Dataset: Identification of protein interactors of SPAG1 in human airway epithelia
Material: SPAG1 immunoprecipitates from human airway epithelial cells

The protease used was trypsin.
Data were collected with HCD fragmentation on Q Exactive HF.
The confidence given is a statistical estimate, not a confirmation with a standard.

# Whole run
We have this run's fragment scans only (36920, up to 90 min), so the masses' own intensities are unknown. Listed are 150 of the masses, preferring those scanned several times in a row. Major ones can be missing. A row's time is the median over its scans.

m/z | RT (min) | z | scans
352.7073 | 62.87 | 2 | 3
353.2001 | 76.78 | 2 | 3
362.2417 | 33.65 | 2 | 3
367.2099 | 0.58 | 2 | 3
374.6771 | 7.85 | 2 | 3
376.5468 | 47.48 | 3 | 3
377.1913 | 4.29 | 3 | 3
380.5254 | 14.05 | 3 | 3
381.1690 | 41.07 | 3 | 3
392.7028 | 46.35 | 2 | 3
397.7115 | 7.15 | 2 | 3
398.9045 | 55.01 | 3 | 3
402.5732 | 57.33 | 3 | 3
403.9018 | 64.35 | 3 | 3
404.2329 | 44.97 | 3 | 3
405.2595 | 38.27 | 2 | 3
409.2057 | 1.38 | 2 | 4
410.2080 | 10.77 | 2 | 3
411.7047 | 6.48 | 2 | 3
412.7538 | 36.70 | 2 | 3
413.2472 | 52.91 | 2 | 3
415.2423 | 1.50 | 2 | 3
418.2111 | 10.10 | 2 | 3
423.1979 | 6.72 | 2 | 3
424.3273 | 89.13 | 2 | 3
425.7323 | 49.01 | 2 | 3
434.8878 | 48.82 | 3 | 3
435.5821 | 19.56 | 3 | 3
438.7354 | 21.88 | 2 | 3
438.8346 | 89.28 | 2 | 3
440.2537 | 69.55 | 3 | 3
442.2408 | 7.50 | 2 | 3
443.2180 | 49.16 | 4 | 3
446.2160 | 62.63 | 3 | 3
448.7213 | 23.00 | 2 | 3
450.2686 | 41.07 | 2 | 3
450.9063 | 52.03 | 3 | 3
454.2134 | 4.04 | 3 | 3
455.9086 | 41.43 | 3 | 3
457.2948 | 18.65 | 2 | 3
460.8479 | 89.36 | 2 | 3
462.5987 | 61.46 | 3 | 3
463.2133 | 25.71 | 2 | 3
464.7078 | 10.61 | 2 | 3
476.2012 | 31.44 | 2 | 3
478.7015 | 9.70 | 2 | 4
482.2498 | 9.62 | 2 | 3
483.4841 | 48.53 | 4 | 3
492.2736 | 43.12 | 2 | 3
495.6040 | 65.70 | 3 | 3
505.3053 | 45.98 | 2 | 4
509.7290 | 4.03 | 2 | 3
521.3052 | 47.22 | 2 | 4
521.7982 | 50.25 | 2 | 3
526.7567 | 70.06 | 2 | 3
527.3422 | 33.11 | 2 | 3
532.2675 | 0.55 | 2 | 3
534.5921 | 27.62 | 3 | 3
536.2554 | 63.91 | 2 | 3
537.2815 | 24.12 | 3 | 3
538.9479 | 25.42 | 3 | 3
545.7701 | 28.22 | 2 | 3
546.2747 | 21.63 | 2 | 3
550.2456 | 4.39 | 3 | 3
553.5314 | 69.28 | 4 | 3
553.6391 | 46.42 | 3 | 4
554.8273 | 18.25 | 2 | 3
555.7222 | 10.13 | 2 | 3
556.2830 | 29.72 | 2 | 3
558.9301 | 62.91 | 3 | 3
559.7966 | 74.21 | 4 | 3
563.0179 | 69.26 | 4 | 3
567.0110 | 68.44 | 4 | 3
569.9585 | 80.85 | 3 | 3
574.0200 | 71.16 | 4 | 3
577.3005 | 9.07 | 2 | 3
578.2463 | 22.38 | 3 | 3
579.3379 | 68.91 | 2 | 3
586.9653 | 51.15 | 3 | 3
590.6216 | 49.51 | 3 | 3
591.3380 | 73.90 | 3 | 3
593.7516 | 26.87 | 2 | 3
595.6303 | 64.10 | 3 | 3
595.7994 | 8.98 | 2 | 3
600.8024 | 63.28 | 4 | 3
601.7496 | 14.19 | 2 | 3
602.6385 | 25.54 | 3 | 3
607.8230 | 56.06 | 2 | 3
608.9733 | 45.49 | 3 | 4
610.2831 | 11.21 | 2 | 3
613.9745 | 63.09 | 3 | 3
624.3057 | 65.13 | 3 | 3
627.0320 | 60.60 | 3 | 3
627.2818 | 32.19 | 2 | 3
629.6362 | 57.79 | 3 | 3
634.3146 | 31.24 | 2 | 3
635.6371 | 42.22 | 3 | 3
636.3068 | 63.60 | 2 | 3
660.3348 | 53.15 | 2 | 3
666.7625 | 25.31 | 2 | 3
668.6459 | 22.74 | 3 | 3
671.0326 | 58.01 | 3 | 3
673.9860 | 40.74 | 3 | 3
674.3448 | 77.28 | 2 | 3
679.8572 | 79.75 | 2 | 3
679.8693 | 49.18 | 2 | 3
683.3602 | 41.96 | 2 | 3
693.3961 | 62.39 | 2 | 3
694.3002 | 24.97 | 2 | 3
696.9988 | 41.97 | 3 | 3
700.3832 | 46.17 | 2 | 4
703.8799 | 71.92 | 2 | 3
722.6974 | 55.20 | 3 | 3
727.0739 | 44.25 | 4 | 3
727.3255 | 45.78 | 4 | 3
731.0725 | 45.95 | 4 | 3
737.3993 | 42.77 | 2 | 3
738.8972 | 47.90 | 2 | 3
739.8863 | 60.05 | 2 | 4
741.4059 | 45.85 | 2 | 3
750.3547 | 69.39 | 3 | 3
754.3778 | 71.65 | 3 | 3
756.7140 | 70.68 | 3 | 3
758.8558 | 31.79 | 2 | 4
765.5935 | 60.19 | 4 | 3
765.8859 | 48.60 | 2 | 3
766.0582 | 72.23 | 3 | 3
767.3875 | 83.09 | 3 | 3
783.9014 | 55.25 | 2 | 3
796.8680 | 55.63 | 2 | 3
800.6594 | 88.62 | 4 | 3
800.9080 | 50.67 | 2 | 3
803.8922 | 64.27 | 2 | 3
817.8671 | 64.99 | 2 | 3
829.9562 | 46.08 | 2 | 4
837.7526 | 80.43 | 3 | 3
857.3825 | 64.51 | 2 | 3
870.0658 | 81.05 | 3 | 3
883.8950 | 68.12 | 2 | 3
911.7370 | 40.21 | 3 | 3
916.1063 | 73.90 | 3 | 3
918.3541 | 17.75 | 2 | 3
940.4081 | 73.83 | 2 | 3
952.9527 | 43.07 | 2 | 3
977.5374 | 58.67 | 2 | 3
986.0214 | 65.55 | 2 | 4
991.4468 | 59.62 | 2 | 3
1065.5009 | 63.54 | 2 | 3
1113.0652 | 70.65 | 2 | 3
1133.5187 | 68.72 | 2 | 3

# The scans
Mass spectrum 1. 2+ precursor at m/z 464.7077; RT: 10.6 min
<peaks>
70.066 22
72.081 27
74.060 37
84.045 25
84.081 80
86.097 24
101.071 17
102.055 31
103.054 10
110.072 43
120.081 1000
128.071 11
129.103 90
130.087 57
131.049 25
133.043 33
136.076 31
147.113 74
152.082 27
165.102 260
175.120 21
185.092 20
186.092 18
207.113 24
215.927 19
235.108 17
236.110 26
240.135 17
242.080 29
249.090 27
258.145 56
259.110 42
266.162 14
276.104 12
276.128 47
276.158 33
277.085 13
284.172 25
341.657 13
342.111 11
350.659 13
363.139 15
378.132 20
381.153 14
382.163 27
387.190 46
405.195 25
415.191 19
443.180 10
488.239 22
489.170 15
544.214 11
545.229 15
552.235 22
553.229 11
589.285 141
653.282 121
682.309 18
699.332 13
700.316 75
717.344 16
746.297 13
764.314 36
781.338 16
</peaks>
Peak assignments: 147.11 y1 | 276.16 y2 | 405.20 y3 | 552.24 y4 | 653.28 y5 | 781.34 y6 | 129.10 y1-H2O | 130.09 y1-NH3 | 258.15 y2-H2O | 387.19 y3-H2O | 488.24 y4-CH4SO | 589.29 y5-CH4SO | 717.34 y6-CH4SO | 764.31 y6-NH3 | 382.16 y6-H2O²⁺ | 259.11 b2-NH3 | 249.09 int TM[Oxidation] | 277.09 int M[Oxidation]E | 378.13 int TM[Oxidation]E | 74.06 imm(T) | 84.05 imm(E-H2O) | 84.08 imm(K-NH3) | 101.07 imm(Q) | 102.06 imm(E) | 120.08 imm(F)
Best candidate: FQTM[Oxidation]EEK
Est. probability: 0.99
Other candidates: nothing close
Protein: Large ribosomal subunit protein uL3 (RPL3, P39023)

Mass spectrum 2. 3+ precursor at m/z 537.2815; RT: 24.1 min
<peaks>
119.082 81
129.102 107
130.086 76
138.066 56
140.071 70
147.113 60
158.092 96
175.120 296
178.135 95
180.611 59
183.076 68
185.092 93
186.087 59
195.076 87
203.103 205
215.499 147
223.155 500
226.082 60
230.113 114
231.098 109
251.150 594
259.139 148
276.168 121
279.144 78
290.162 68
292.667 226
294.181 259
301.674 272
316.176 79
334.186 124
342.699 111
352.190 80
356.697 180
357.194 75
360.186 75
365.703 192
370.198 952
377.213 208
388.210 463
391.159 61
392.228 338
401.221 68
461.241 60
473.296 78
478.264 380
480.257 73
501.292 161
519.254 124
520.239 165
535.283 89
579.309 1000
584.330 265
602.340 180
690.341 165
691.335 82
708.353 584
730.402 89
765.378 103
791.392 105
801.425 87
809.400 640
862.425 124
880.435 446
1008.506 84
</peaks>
Peak assignments: 175.12 y1 | 276.17 y2 | 377.21 y3 | 478.26 y4 | 579.31 y5 | 290.16 y5²⁺ | 708.35 y6 | 809.40 y7 | 880.44 y8 | 1008.51 y9 | 251.15 b2 | 388.21 b3 | 501.29 b4 | 602.34 b5 | 301.67 b5²⁺ | 730.40 b6 | 365.70 b6²⁺ | 401.22 b7²⁺ | 158.09 y1-NH3 | 259.14 y2-NH3 | 360.19 y3-NH3 | 461.24 y4-NH3 | 690.34 y6-H2O | 791.39 y7-H2O | 862.43 y8-H2O | 370.20 b3-H2O | 584.33 b5-H2O | 292.67 b5-H2O²⁺ | 356.70 b6-H2O²⁺ | 357.19 b6-NH3²⁺ | 223.16 a2 | 473.30 a4 | 185.09 int TT-H2O | 203.10 int TT | 230.11 int TQ | 231.10 int TE | 480.26 int HITQ
Best candidate: HIHITQATETTTTR
Est. probability: 0.99
Other candidates: nothing close
Protein: Clathrin interactor 1 (CLINT1, Q14677)

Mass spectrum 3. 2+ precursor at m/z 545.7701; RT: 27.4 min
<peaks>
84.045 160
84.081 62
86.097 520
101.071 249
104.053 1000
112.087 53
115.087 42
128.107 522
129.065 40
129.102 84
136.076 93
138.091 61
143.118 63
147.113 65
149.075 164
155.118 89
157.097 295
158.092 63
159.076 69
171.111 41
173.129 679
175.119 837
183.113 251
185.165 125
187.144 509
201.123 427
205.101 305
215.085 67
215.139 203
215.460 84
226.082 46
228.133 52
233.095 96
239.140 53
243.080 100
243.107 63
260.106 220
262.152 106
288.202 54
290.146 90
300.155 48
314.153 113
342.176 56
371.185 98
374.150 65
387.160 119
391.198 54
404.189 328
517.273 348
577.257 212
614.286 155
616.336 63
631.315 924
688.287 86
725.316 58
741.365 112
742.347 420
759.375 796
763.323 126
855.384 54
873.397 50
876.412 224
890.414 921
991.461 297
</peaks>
Peak assignments: 175.12 y1 | 290.15 y2 | 404.19 y3 | 517.27 y4 | 631.32 y5 | 759.38 y6 | 890.41 y7 | 991.46 y8 | 201.12 b2 | 158.09 y1-NH3 | 387.16 y3-NH3 | 614.29 y5-NH3 | 741.37 y6-H2O | 742.35 y6-NH3 | 371.19 y6-H2O²⁺ | 873.40 y7-NH3 | 183.11 b2-H2O | 314.15 b3-H2O | 173.13 a2 | 205.10 int TM-CO | 215.09 int TM-H2O | 228.13 int NL | 233.10 int TM | 243.11 int QN | 260.11 int MQ | 342.18 int NLN | 374.15 int MQN | 84.05 imm(Q-NH3) | 86.10 imm(L/I) | 101.07 imm(Q) | 104.05 imm(M) | 112.09 imm(R-NH3)
Best candidate: VTMQNLNDR
Est. probability: 0.99
Other candidates: nothing close
Protein: Keratin, type I cytoskeletal 10 (KRT10, P13645) (or a close relative), a common contaminant

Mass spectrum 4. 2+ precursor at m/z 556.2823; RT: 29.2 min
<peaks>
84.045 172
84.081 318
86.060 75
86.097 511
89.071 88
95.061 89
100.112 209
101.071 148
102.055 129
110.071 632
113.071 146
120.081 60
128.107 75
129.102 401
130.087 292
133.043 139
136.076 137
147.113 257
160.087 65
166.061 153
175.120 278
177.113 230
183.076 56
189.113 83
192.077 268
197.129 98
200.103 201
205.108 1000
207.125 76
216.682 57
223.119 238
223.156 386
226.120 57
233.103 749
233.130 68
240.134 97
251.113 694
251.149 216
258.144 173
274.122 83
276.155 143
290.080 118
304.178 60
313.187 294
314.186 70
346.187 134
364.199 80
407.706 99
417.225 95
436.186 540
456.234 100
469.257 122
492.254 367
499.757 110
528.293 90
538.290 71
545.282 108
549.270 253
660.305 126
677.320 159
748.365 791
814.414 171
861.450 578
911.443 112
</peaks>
Peak assignments: 147.11 y1 | 276.16 y2 | 436.19 y3 | 549.27 y4 | 748.37 y6 | 861.45 y7 | 499.76 y8²⁺ | 251.11 b2 | 364.20 b3 | 129.10 y1-H2O | 130.09 y1-NH3 | 258.14 y2-H2O | 660.31 y5-NH3 | 233.10 b2-H2O | 346.19 b3-H2O | 417.23 b4-H2O | 545.28 b5-H2O | 86.06 a1 | 223.12 a2 | 200.10 int AQ | 223.16 int HI-CO | 251.15 int HI | 274.12 int LC[Carbamidomethyl] | 290.08 int C[Carbamidomethyl]E | 313.19 int IAQ | 84.05 imm(E-H2O) | 84.08 imm(K-NH3) | 86.10 imm(L/I) | 101.07 imm(Q) | 102.06 imm(E) | 110.07 imm(H) | 133.04 imm(C(cam))
Best candidate: [Acetyl]-AHIAQLC[Carbamidomethyl]EK
Est. probability: 0.85
Other candidates: nothing close
Protein: Clathrin heavy chain 1 (CLTC, Q00610) (or a close relative)

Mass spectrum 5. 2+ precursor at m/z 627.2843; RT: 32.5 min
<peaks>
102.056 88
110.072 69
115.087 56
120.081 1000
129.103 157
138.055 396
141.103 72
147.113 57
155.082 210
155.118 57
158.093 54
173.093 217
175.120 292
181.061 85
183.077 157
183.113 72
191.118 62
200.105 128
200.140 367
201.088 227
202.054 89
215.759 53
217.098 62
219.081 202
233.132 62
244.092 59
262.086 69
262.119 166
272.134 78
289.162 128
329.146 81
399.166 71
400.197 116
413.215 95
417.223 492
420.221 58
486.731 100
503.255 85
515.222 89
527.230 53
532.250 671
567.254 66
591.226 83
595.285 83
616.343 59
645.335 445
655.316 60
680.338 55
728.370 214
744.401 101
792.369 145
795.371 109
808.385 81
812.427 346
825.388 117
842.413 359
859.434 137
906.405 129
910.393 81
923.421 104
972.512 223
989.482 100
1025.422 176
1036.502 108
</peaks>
Peak assignments: 175.12 y1 | 289.16 y2 | 417.22 y3 | 532.25 y4 | 645.34 y5 | 792.37 y6 | 906.41 y7 | 201.09 b2 | 158.09 y1-NH3 | 272.13 y2-NH3 | 400.20 y3-NH3 | 515.22 y4-NH3 | 728.37 y6-CH4SO | 842.41 y7-CH4SO | 989.48 y8-CH4SO | 183.08 b2-H2O | 591.23 b5-H2O | 102.06 a1 | 173.09 a2 | 595.29 precursor-CH4SO²⁺ | 244.09 int DQ | 262.09 int NM[Oxidation] | 262.12 int FN | 120.08 imm(F)
Best candidate: EAFNM[Oxidation]IDQNR
Est. probability: 0.99
Other candidates: nothing close
Protein: Myosin regulatory light chain 12A (MYL12A, P19105) (or a close relative)

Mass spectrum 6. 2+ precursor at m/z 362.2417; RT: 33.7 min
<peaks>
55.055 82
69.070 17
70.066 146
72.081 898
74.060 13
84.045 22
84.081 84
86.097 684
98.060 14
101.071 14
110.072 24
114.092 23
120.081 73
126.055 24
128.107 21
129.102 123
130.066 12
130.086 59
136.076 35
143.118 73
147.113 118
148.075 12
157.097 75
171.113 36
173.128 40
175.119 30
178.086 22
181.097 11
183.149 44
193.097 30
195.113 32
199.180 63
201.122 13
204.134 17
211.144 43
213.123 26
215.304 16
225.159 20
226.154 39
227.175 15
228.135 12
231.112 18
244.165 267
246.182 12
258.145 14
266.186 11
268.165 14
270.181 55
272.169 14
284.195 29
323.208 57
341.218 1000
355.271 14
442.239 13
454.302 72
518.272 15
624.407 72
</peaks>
Peak assignments: 147.11 y1 | 244.17 y2 | 341.22 y3 | 454.30 y4 | 284.20 y5²⁺ | 624.41 y6 | 157.10 b2 | 270.18 b3 | 130.09 y1-NH3 | 226.15 y2-H2O | 323.21 y3-H2O | 129.10 a2 | 143.12 int GI-CO | 171.11 int GI | 183.15 int IP-CO | 195.11 int PP | 199.18 int II-CO | 211.14 int IP | 227.18 int II | 70.07 imm(P) | 72.08 imm(V) | 84.08 imm(K-NH3) | 86.10 imm(L/I)
Best candidate: VGIIPPK
Est. probability: 0.99
Other candidates: nothing close
Protein: 26S proteasome regulatory subunit 10B (PSMC6, P62333)

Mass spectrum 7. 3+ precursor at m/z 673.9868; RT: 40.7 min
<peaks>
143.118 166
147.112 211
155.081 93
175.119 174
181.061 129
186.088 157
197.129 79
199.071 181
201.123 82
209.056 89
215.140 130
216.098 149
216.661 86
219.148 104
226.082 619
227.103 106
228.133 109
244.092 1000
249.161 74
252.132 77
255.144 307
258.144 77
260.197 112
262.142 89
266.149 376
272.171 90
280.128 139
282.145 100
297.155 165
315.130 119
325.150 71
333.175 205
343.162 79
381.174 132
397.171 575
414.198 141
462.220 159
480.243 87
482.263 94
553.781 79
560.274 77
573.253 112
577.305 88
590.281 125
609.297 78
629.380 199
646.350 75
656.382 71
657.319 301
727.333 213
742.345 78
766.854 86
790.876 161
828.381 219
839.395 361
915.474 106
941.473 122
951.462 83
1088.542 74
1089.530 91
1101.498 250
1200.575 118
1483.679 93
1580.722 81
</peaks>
Peak assignments: 147.11 y1 | 333.18 y3 | 462.22 y4 | 590.28 y5 | 727.33 y6 | 828.38 y7 | 941.47 y8 | 1101.50 y9 | 1200.58 y10 | 1483.68 y13 | 742.35 y13²⁺ | 1580.72 y14 | 790.88 y14²⁺ | 839.40 y15²⁺ | 244.09 b2 | 343.16 b3 | 258.14 y2-H2O | 573.25 y5-NH3 | 226.08 b2-H2O | 325.15 b3-H2O | 216.10 a2 | 155.08 int PG | 197.13 int VP | 215.14 int IT | 227.10 int PE | 252.13 int PPG | 315.13 int QEG | 381.17 int PGPE | 480.24 int PGPEV
Best candidate: ENVPPGPEVC[Carbamidomethyl]ITHQEGEK
Est. probability: 0.99
Other candidates: nothing close
Protein: LIM domain and actin-binding protein 1 (LIMA1, Q9UHB6)

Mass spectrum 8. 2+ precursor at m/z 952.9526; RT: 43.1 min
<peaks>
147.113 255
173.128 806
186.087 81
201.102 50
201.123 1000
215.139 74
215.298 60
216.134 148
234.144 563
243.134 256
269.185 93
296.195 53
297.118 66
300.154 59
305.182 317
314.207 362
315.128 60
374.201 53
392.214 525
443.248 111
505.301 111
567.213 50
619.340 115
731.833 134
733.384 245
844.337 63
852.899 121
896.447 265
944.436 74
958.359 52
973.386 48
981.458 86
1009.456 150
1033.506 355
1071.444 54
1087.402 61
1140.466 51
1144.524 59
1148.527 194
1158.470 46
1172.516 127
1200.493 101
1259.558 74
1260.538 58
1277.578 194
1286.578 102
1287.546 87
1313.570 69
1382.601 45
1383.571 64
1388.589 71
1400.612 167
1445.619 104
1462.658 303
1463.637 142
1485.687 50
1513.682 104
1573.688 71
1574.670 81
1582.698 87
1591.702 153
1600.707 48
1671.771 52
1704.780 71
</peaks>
Peak assignments: 147.11 y1 | 234.14 y2 | 305.18 y3 | 392.21 y4 | 505.30 y5 | 619.34 y6 | 733.38 y7 | 896.45 y8 | 1033.51 y9 | 1148.53 y10 | 1277.58 y11 | 1462.66 y13 | 731.83 y13²⁺ | 1591.70 y14 | 1704.78 y15 | 852.90 y15²⁺ | 201.12 b2 | 314.21 b3 | 443.25 b4 | 1009.46 b9 | 1172.52 b10 | 1286.58 b11 | 1400.61 b12 | 1513.68 b13 | 1600.71 b14 | 1671.77 b15 | 216.13 y2-H2O | 374.20 y4-H2O | 1259.56 y11-H2O | 1260.54 y11-NH3 | 1388.59 y12-NH3 | 1445.62 y13-NH3 | 1573.69 y14-H2O | 1574.67 y14-NH3 | 296.20 b3-H2O | 1382.60 b12-H2O | 1383.57 b12-NH3 | 1582.70 b14-H2O | 173.13 a2 | 981.46 a9 | 1144.52 a10 | 1485.69 a13 | 944.44 precursor-NH3²⁺ | 186.09 int GQ | 215.14 int LE-CO | 243.13 int LE | 297.12 int EGQ-H2O | 300.15 int LEG | 315.13 int EGQ
Best candidate: SLLEGQEDHYNNLSASK
Est. probability: 0.99
Other candidates: nothing close
Protein: Keratin, type I cytoskeletal 19 (KRT19, P08727) (or a close relative)

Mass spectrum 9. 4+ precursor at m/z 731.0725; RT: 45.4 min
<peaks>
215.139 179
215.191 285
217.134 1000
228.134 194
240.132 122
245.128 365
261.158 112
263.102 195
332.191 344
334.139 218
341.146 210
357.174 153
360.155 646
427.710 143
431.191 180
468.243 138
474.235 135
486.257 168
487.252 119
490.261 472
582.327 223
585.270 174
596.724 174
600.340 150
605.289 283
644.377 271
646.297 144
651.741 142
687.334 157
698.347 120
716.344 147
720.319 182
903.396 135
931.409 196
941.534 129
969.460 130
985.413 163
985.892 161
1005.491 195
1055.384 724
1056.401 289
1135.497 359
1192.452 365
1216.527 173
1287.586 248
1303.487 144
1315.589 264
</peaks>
Peak assignments: 332.19 y3 | 490.26 y5 | 605.29 y6 | 720.32 y7 | 1055.38 y10 | 1192.45 y11 | 596.72 y11²⁺ | 985.41 y19²⁺ | 1216.53 b23²⁺ | 1303.49 y12-NH3 | 334.14 int FDA | 360.16 int PFD | 431.19 int PFDA
Best candidate: VPFDAATLHTSTAM[Oxidation]AAQHGM[Dioxidation]DDDGTGQK
Est. probability: 0.40
Other candidates: nothing close
Protein: Gelsolin (GSN, P06396), if the peptide is right

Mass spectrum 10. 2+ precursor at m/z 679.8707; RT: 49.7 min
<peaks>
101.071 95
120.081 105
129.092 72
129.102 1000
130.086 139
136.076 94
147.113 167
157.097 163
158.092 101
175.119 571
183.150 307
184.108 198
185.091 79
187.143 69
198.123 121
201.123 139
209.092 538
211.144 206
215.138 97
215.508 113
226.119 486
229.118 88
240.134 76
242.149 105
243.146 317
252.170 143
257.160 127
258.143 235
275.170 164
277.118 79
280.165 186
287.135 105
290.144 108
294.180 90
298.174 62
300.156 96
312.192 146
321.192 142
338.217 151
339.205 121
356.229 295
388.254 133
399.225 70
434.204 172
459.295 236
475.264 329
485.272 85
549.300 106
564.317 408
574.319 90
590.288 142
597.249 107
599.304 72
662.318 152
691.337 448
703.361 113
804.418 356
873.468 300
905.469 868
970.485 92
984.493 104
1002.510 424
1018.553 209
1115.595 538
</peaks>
Peak assignments: 175.12 y1 | 475.26 y4 | 590.29 y5 | 691.34 y6 | 804.42 y7 | 905.47 y8 | 1018.55 y9 | 1115.60 y10 | 157.10 b2 | 158.09 y1-NH3 | 549.30 y10-H2O²⁺ | 226.12 b3-H2O | 129.10 a2 | 183.15 int PL-CO | 185.09 int SP | 187.14 int LT-CO | 211.14 int PL | 215.14 int LT | 280.17 int SPL-H2O | 294.18 int PLT-H2O | 298.17 int SPL | 312.19 int PLT | 399.23 int SPLT | 101.07 imm(Q)
Best candidate: VGSPLTLTDAQTR
Est. probability: 0.99
Other candidates: nothing close
Protein: Plakophilin-4 (PKP4, Q99569)
Probable co-eluting peptide: NKLEGLEDALQK (2+), giving 147.11 y1 | 243.15 b2 | 275.17 y2 | 356.23 b3 | 388.25 y3 | 459.30 y4 | 485.27 b4 | 574.32 y5 | 703.36 y6 | 873.47 y8 | 970.49 b9 | 1002.51 y9

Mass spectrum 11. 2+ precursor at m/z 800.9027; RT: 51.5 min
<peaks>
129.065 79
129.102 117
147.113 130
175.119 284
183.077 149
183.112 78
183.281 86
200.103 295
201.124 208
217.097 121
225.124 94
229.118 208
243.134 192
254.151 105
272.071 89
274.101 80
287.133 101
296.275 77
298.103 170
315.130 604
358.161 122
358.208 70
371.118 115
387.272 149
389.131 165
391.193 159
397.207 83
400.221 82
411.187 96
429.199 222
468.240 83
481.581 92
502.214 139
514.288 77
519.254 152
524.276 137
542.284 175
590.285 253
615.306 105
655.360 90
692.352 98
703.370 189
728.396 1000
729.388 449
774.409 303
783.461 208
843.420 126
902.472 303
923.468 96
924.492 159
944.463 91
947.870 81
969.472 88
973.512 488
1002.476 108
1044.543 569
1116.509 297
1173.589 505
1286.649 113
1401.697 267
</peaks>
Peak assignments: 175.12 y1 | 391.19 y3 | 519.25 y4 | 590.29 y5 | 703.37 y6 | 774.41 y7 | 902.47 y8 | 973.51 y9 | 1044.54 y10 | 1173.59 y11 | 1401.70 y13 | 200.10 b2 | 315.13 b3 | 692.35 y13-H2O²⁺ | 183.08 b2-NH3 | 298.10 b3-NH3 | 411.19 b4-NH3 | 287.13 a3 | 201.12 int DL-CO | 225.12 int LE-H2O | 229.12 int DL | 243.13 int LE | 358.16 int DLE | 400.22 int LAQS | 429.20 int DLEA
Best candidate: AQDLEAAQALAQSER
Est. probability: 0.99
Other candidates: nothing close
Protein: Unconventional myosin-Vb (MYO5B, Q9ULV0)

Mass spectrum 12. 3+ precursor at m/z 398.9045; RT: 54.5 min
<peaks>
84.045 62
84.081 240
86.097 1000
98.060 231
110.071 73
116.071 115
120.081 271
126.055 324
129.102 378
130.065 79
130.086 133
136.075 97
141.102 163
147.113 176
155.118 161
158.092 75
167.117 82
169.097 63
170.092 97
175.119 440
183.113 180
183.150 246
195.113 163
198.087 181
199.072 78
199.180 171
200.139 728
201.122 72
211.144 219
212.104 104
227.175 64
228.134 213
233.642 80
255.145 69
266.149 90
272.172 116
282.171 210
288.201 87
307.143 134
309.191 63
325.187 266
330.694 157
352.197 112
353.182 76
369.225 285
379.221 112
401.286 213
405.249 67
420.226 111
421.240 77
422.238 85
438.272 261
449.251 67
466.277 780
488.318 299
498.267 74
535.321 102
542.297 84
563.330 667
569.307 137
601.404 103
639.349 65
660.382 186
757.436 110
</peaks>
Peak assignments: 175.12 y1 | 272.17 y2 | 369.23 y3 | 466.28 y4 | 233.64 y4²⁺ | 563.33 y5 | 282.17 y5²⁺ | 660.38 y6 | 330.69 y6²⁺ | 757.44 y7 | 379.22 y7²⁺ | 228.13 b2 | 325.19 b3 | 438.27 b4 | 535.32 b5 | 158.09 y1-NH3 | 255.15 y2-NH3 | 352.20 y3-NH3 | 449.25 y4-NH3 | 421.24 b4-NH3 | 200.14 a2 | 167.12 int PP-CO | 183.15 int LP-CO | 195.11 int PP | 211.14 int LP | 405.25 int PLPP | 86.10 imm(L/I)
Best candidate: NLPLPPPPPPR
Est. probability: 0.99
Other candidates: nothing close
Protein: Heterogeneous nuclear ribonucleoprotein K (HNRNPK, P61978)

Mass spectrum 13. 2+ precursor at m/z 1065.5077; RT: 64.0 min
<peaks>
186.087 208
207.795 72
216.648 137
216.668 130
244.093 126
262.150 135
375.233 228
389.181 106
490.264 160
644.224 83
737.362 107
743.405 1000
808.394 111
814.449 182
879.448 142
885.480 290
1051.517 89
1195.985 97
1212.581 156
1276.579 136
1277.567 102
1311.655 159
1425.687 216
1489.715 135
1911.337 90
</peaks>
Peak assignments: 262.15 y2 | 375.23 y3 | 490.26 y4 | 743.41 y7 | 814.45 y8 | 885.48 y9 | 1276.58 y12 | 1489.72 y14 | 186.09 b2 | 1212.58 y12-CH4SO | 1311.66 y13-CH4SO | 737.36 b8-H2O | 244.09 int GGE
Best candidate: GQVGGEINVEM[Oxidation]DAAPGVDLSR
Est. probability: 0.90
Other candidates: nothing close
Protein: Keratin, type I cytoskeletal 17 (KRT17, Q04695) (or a close relative), a common contaminant

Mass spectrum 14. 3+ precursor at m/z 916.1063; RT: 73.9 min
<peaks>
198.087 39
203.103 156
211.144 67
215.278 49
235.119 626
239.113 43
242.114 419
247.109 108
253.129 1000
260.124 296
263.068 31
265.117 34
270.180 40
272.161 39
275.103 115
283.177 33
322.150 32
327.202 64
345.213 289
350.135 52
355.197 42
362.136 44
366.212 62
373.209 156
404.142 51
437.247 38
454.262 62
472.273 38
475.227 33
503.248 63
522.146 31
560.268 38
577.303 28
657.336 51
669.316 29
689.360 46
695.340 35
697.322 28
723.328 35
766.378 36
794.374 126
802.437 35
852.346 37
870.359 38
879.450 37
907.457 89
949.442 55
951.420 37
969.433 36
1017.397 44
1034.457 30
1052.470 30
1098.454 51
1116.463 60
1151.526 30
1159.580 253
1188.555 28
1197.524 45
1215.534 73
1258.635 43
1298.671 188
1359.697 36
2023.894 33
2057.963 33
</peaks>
Peak assignments: 253.13 y2 | 366.21 y3 | 437.25 y4 | 657.34 y6 | 949.44 y8 | 475.23 y8²⁺ | 1159.58 y10 | 1258.64 y11 | 1359.70 y12 | 203.10 b2 | 260.12 b3 | 373.21 b4 | 472.27 b5 | 794.37 b16²⁺ | 235.12 y2-H2O | 242.11 b3-H2O | 355.20 b4-H2O | 454.26 b5-H2O | 345.21 a4 | 211.14 int PI | 239.11 int TH | 247.11 int VM[Oxidation] | 263.07 int M[Oxidation]D | 270.18 int GIV | 272.16 int TGI | 350.14 int YEG | 362.14 int VM[Oxidation]D | 503.25 int PIYE | 560.27 int PIYEG
Best candidate: TTGIVM[Oxidation]DSGDGVTHTVPIYEGYALPH
Est. probability: 0.90
Other candidates: nothing close
Protein: Actin, cytoplasmic 2 (ACTG1, P63261) (or a close relative)

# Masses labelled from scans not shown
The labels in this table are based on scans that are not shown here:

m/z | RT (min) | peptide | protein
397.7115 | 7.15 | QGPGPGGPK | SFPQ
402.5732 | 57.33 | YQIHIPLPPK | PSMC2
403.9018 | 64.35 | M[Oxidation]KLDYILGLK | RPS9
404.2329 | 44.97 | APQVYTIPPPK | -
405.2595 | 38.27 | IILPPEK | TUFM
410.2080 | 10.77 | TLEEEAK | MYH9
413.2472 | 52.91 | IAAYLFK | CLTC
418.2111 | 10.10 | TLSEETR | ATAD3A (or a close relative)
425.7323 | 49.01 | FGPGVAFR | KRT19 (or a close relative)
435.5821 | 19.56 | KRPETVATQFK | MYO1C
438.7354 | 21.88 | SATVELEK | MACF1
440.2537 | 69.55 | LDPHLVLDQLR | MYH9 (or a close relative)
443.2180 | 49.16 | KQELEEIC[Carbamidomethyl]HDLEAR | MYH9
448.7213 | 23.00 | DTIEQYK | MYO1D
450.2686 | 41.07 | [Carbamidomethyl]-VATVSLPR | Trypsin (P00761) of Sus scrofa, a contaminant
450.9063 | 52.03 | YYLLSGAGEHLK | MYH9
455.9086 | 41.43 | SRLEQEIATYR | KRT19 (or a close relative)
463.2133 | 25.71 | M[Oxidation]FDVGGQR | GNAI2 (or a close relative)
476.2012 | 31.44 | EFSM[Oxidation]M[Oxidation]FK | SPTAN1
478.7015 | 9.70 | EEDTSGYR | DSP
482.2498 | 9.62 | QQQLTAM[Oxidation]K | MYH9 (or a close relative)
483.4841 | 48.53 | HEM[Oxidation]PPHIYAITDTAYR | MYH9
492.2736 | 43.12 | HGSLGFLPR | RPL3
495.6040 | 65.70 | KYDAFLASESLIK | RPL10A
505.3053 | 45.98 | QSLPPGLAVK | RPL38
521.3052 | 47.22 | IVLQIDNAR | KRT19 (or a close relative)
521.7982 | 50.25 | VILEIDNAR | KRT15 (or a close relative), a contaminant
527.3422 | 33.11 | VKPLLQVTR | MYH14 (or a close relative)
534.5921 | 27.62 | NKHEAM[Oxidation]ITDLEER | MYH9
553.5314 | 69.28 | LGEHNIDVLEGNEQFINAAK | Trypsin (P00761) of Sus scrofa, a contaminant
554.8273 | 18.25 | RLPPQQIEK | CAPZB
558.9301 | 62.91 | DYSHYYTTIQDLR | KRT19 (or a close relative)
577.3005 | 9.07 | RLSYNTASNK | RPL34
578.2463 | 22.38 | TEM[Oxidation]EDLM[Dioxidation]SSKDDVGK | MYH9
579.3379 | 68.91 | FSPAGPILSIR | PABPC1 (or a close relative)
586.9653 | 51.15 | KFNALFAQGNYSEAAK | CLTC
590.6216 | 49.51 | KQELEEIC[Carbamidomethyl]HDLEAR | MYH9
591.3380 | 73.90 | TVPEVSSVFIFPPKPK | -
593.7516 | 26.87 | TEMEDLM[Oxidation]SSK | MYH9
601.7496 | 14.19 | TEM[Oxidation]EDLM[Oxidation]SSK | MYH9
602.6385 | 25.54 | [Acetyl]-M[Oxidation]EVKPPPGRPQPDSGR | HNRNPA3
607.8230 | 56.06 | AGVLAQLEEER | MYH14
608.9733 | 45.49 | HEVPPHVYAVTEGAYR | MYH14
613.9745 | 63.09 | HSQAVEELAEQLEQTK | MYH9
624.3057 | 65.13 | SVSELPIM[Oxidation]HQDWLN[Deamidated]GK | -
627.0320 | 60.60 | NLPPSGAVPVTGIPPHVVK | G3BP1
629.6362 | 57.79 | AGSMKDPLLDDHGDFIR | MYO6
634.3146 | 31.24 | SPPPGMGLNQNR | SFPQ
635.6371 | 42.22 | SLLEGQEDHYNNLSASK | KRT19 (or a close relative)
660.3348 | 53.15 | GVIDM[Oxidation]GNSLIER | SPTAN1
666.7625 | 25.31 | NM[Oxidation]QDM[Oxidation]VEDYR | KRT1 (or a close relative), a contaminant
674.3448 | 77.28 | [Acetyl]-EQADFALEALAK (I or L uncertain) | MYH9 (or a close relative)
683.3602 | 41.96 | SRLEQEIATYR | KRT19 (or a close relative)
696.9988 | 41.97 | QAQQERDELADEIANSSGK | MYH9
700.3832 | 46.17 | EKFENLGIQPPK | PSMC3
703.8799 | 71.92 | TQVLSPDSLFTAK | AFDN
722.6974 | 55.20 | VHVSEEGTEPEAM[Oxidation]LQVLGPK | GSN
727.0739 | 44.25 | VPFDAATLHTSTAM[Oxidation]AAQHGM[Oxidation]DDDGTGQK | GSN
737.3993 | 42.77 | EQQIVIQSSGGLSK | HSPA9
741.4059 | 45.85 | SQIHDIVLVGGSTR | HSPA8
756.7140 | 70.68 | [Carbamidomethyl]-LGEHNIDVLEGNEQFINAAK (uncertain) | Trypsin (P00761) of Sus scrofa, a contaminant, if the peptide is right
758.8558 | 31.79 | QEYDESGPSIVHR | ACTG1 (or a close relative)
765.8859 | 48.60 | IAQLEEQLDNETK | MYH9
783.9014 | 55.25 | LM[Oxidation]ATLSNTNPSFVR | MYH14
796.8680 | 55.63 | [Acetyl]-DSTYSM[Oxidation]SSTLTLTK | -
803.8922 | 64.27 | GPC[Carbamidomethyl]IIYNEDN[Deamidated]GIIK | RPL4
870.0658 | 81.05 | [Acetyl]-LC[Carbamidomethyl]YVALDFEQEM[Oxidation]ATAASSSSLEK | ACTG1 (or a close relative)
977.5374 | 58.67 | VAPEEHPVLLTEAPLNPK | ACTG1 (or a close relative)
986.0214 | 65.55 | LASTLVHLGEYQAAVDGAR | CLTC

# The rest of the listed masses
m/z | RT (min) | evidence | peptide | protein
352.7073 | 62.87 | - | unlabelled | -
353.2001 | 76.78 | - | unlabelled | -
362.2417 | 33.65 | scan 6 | VGIIPPK | PSMC6
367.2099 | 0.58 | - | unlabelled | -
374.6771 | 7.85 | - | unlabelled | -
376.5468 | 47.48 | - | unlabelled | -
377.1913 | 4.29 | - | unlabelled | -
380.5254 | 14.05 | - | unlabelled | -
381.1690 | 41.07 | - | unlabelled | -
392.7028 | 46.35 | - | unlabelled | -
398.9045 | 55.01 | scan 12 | NLPLPPPPPPR | HNRNPK
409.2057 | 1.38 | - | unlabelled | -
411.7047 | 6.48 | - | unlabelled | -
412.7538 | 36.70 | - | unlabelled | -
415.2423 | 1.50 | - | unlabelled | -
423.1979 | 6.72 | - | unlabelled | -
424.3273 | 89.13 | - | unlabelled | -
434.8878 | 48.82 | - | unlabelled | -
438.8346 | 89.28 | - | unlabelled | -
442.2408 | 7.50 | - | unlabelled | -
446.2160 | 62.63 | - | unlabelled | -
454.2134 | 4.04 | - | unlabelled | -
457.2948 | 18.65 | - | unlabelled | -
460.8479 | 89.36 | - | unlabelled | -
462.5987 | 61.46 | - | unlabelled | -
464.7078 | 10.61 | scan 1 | FQTM[Oxidation]EEK | RPL3
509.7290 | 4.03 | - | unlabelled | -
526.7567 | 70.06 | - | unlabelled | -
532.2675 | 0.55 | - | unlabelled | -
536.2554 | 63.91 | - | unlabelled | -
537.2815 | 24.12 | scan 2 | HIHITQATETTTTR | CLINT1
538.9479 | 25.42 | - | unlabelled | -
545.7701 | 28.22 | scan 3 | VTMQNLNDR | KRT10 (or a close relative), a contaminant
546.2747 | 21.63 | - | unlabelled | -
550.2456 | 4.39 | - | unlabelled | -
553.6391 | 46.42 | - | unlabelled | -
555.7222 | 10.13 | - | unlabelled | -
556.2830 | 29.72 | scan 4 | [Acetyl]-AHIAQLC[Carbamidomethyl]EK | CLTC (or a close relative)
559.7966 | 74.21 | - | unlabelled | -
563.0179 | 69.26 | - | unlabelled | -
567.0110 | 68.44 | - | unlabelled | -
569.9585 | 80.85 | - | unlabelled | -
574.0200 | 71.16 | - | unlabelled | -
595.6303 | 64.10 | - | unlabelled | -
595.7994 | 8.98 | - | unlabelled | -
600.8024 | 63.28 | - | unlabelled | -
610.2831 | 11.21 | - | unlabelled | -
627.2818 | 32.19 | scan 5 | EAFNM[Oxidation]IDQNR | MYL12A (or a close relative)
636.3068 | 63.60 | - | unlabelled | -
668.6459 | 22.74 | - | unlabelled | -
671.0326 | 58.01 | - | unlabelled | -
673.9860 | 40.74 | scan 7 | ENVPPGPEVC[Carbamidomethyl]ITHQEGEK | LIMA1
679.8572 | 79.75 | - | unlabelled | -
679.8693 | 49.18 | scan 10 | VGSPLTLTDAQTR | PKP4
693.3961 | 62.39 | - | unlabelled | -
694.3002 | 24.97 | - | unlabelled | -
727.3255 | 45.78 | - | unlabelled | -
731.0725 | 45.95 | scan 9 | VPFDAATLHTSTAM[Oxidation]AAQHGM[Dioxidation]DDDGTGQK (only a guess) | GSN, if the peptide is right
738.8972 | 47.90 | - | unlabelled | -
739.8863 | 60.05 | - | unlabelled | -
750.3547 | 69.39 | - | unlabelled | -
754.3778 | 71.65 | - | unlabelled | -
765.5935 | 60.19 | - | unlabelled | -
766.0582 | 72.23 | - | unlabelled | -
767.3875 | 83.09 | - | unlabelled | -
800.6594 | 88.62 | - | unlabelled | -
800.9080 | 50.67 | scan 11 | AQDLEAAQALAQSER | MYO5B
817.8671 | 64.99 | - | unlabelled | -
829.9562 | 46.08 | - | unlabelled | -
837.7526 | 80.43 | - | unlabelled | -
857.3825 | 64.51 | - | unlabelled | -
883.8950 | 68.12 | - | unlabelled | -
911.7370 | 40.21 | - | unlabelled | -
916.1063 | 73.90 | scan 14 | TTGIVM[Oxidation]DSGDGVTHTVPIYEGYALPH | ACTG1 (or a close relative)
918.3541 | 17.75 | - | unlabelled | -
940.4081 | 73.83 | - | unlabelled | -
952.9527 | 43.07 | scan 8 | SLLEGQEDHYNNLSASK | KRT19 (or a close relative)
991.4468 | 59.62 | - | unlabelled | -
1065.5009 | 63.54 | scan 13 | GQVGGEINVEM[Oxidation]DAAPGVDLSR | KRT17 (or a close relative), a contaminant
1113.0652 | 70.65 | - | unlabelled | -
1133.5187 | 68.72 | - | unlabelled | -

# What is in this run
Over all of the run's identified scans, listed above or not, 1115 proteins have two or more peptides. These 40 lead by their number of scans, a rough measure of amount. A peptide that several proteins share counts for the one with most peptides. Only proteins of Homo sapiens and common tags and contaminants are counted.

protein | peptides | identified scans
Myosin-9 (MYH9, P35579) | 176 | 698
Myosin-14 (MYH14, Q7Z406) | 131 | 398
Actin, cytoplasmic 2 (ACTG1, P63261) | 62 | 328
Clathrin heavy chain 1 (CLTC, Q00610) | 116 | 323
Spectrin alpha chain, non-erythrocytic 1 (SPTAN1, Q13813) | 143 | 233
Plectin (PLEC, Q15149) | 181 | 232
Trypsin (P00761, Sus scrofa), a common contaminant | 30 | 229
Spectrin beta chain, non-erythrocytic 1 (SPTBN1, Q01082) | 109 | 202
Epiplakin (EPPK1, P58107) | 101 | 184
Keratin, type I cytoskeletal 19 (KRT19, P08727) | 45 | 161
Unconventional myosin-VI (MYO6, Q9UM54) | 75 | 159
Desmoplakin (DSP, P15924) | 114 | 133
Unconventional myosin-Vb (MYO5B, Q9ULV0) | 76 | 123
Unconventional myosin-Id (MYO1D, O94832) | 57 | 119
Myosin-10 (MYH10, P35580) | 78 | 112
LIM domain only protein 7 (LMO7, Q8WWI1) | 62 | 99
Gelsolin (GSN, P06396) | 38 | 99
Neuroblast differentiation-associated protein AHNAK (AHNAK, Q09666) | 76 | 84
Unconventional myosin-Ic (MYO1C, O00159) | 46 | 82
Keratin, type II cytoskeletal 5 (KRT5, P13647), a common contaminant | 35 | 82
Unconventional myosin-Ib (MYO1B, O43795) | 48 | 80
Keratin, type II cytoskeletal 1 (KRT1, P04264), a common contaminant | 38 | 76
Splicing factor, proline- and glutamine-rich (SFPQ, P23246) | 29 | 76
Spectrin beta chain, non-erythrocytic 2 (SPTBN2, O15020) | 62 | 75
AP-2 complex subunit beta (AP2B1, P63010) | 41 | 75
AP-2 complex subunit alpha-1 (AP2A1, O95782) | 45 | 74
Heat shock cognate 71 kDa protein (HSPA8, P11142) | 28 | 73
Tight junction protein 2 (TJP2, Q9UDY2) | 47 | 71
Non-POU domain-containing octamer-binding protein (NONO, Q15233) | 25 | 68
Ras GTPase-activating-like protein IQGAP1 (IQGAP1, P46940) | 47 | 67
Unconventional myosin-XVIIIa (MYO18A, Q92614) | 54 | 66
Alpha-actinin-4 (ACTN4, O43707) | 44 | 65
Filamin-B (FLNB, O75369) | 56 | 60
Stress-70 protein, mitochondrial (HSPA9, P38646) | 33 | 59
Clathrin interactor 1 (CLINT1, Q14677) | 24 | 59
Keratin, type I cytoskeletal 10 (KRT10, P13645), a common contaminant | 28 | 58
Sperm-associated antigen 1 (SPAG1, Q07617) | 40 | 57
Polyadenylate-binding protein 1 (PABPC1, P11940) | 33 | 57
Keratin, type II cytoskeletal 8 (KRT8, P05787) | 26 | 56
26S proteasome non-ATPase regulatory subunit 2 (PSMD2, Q13200) | 40 | 55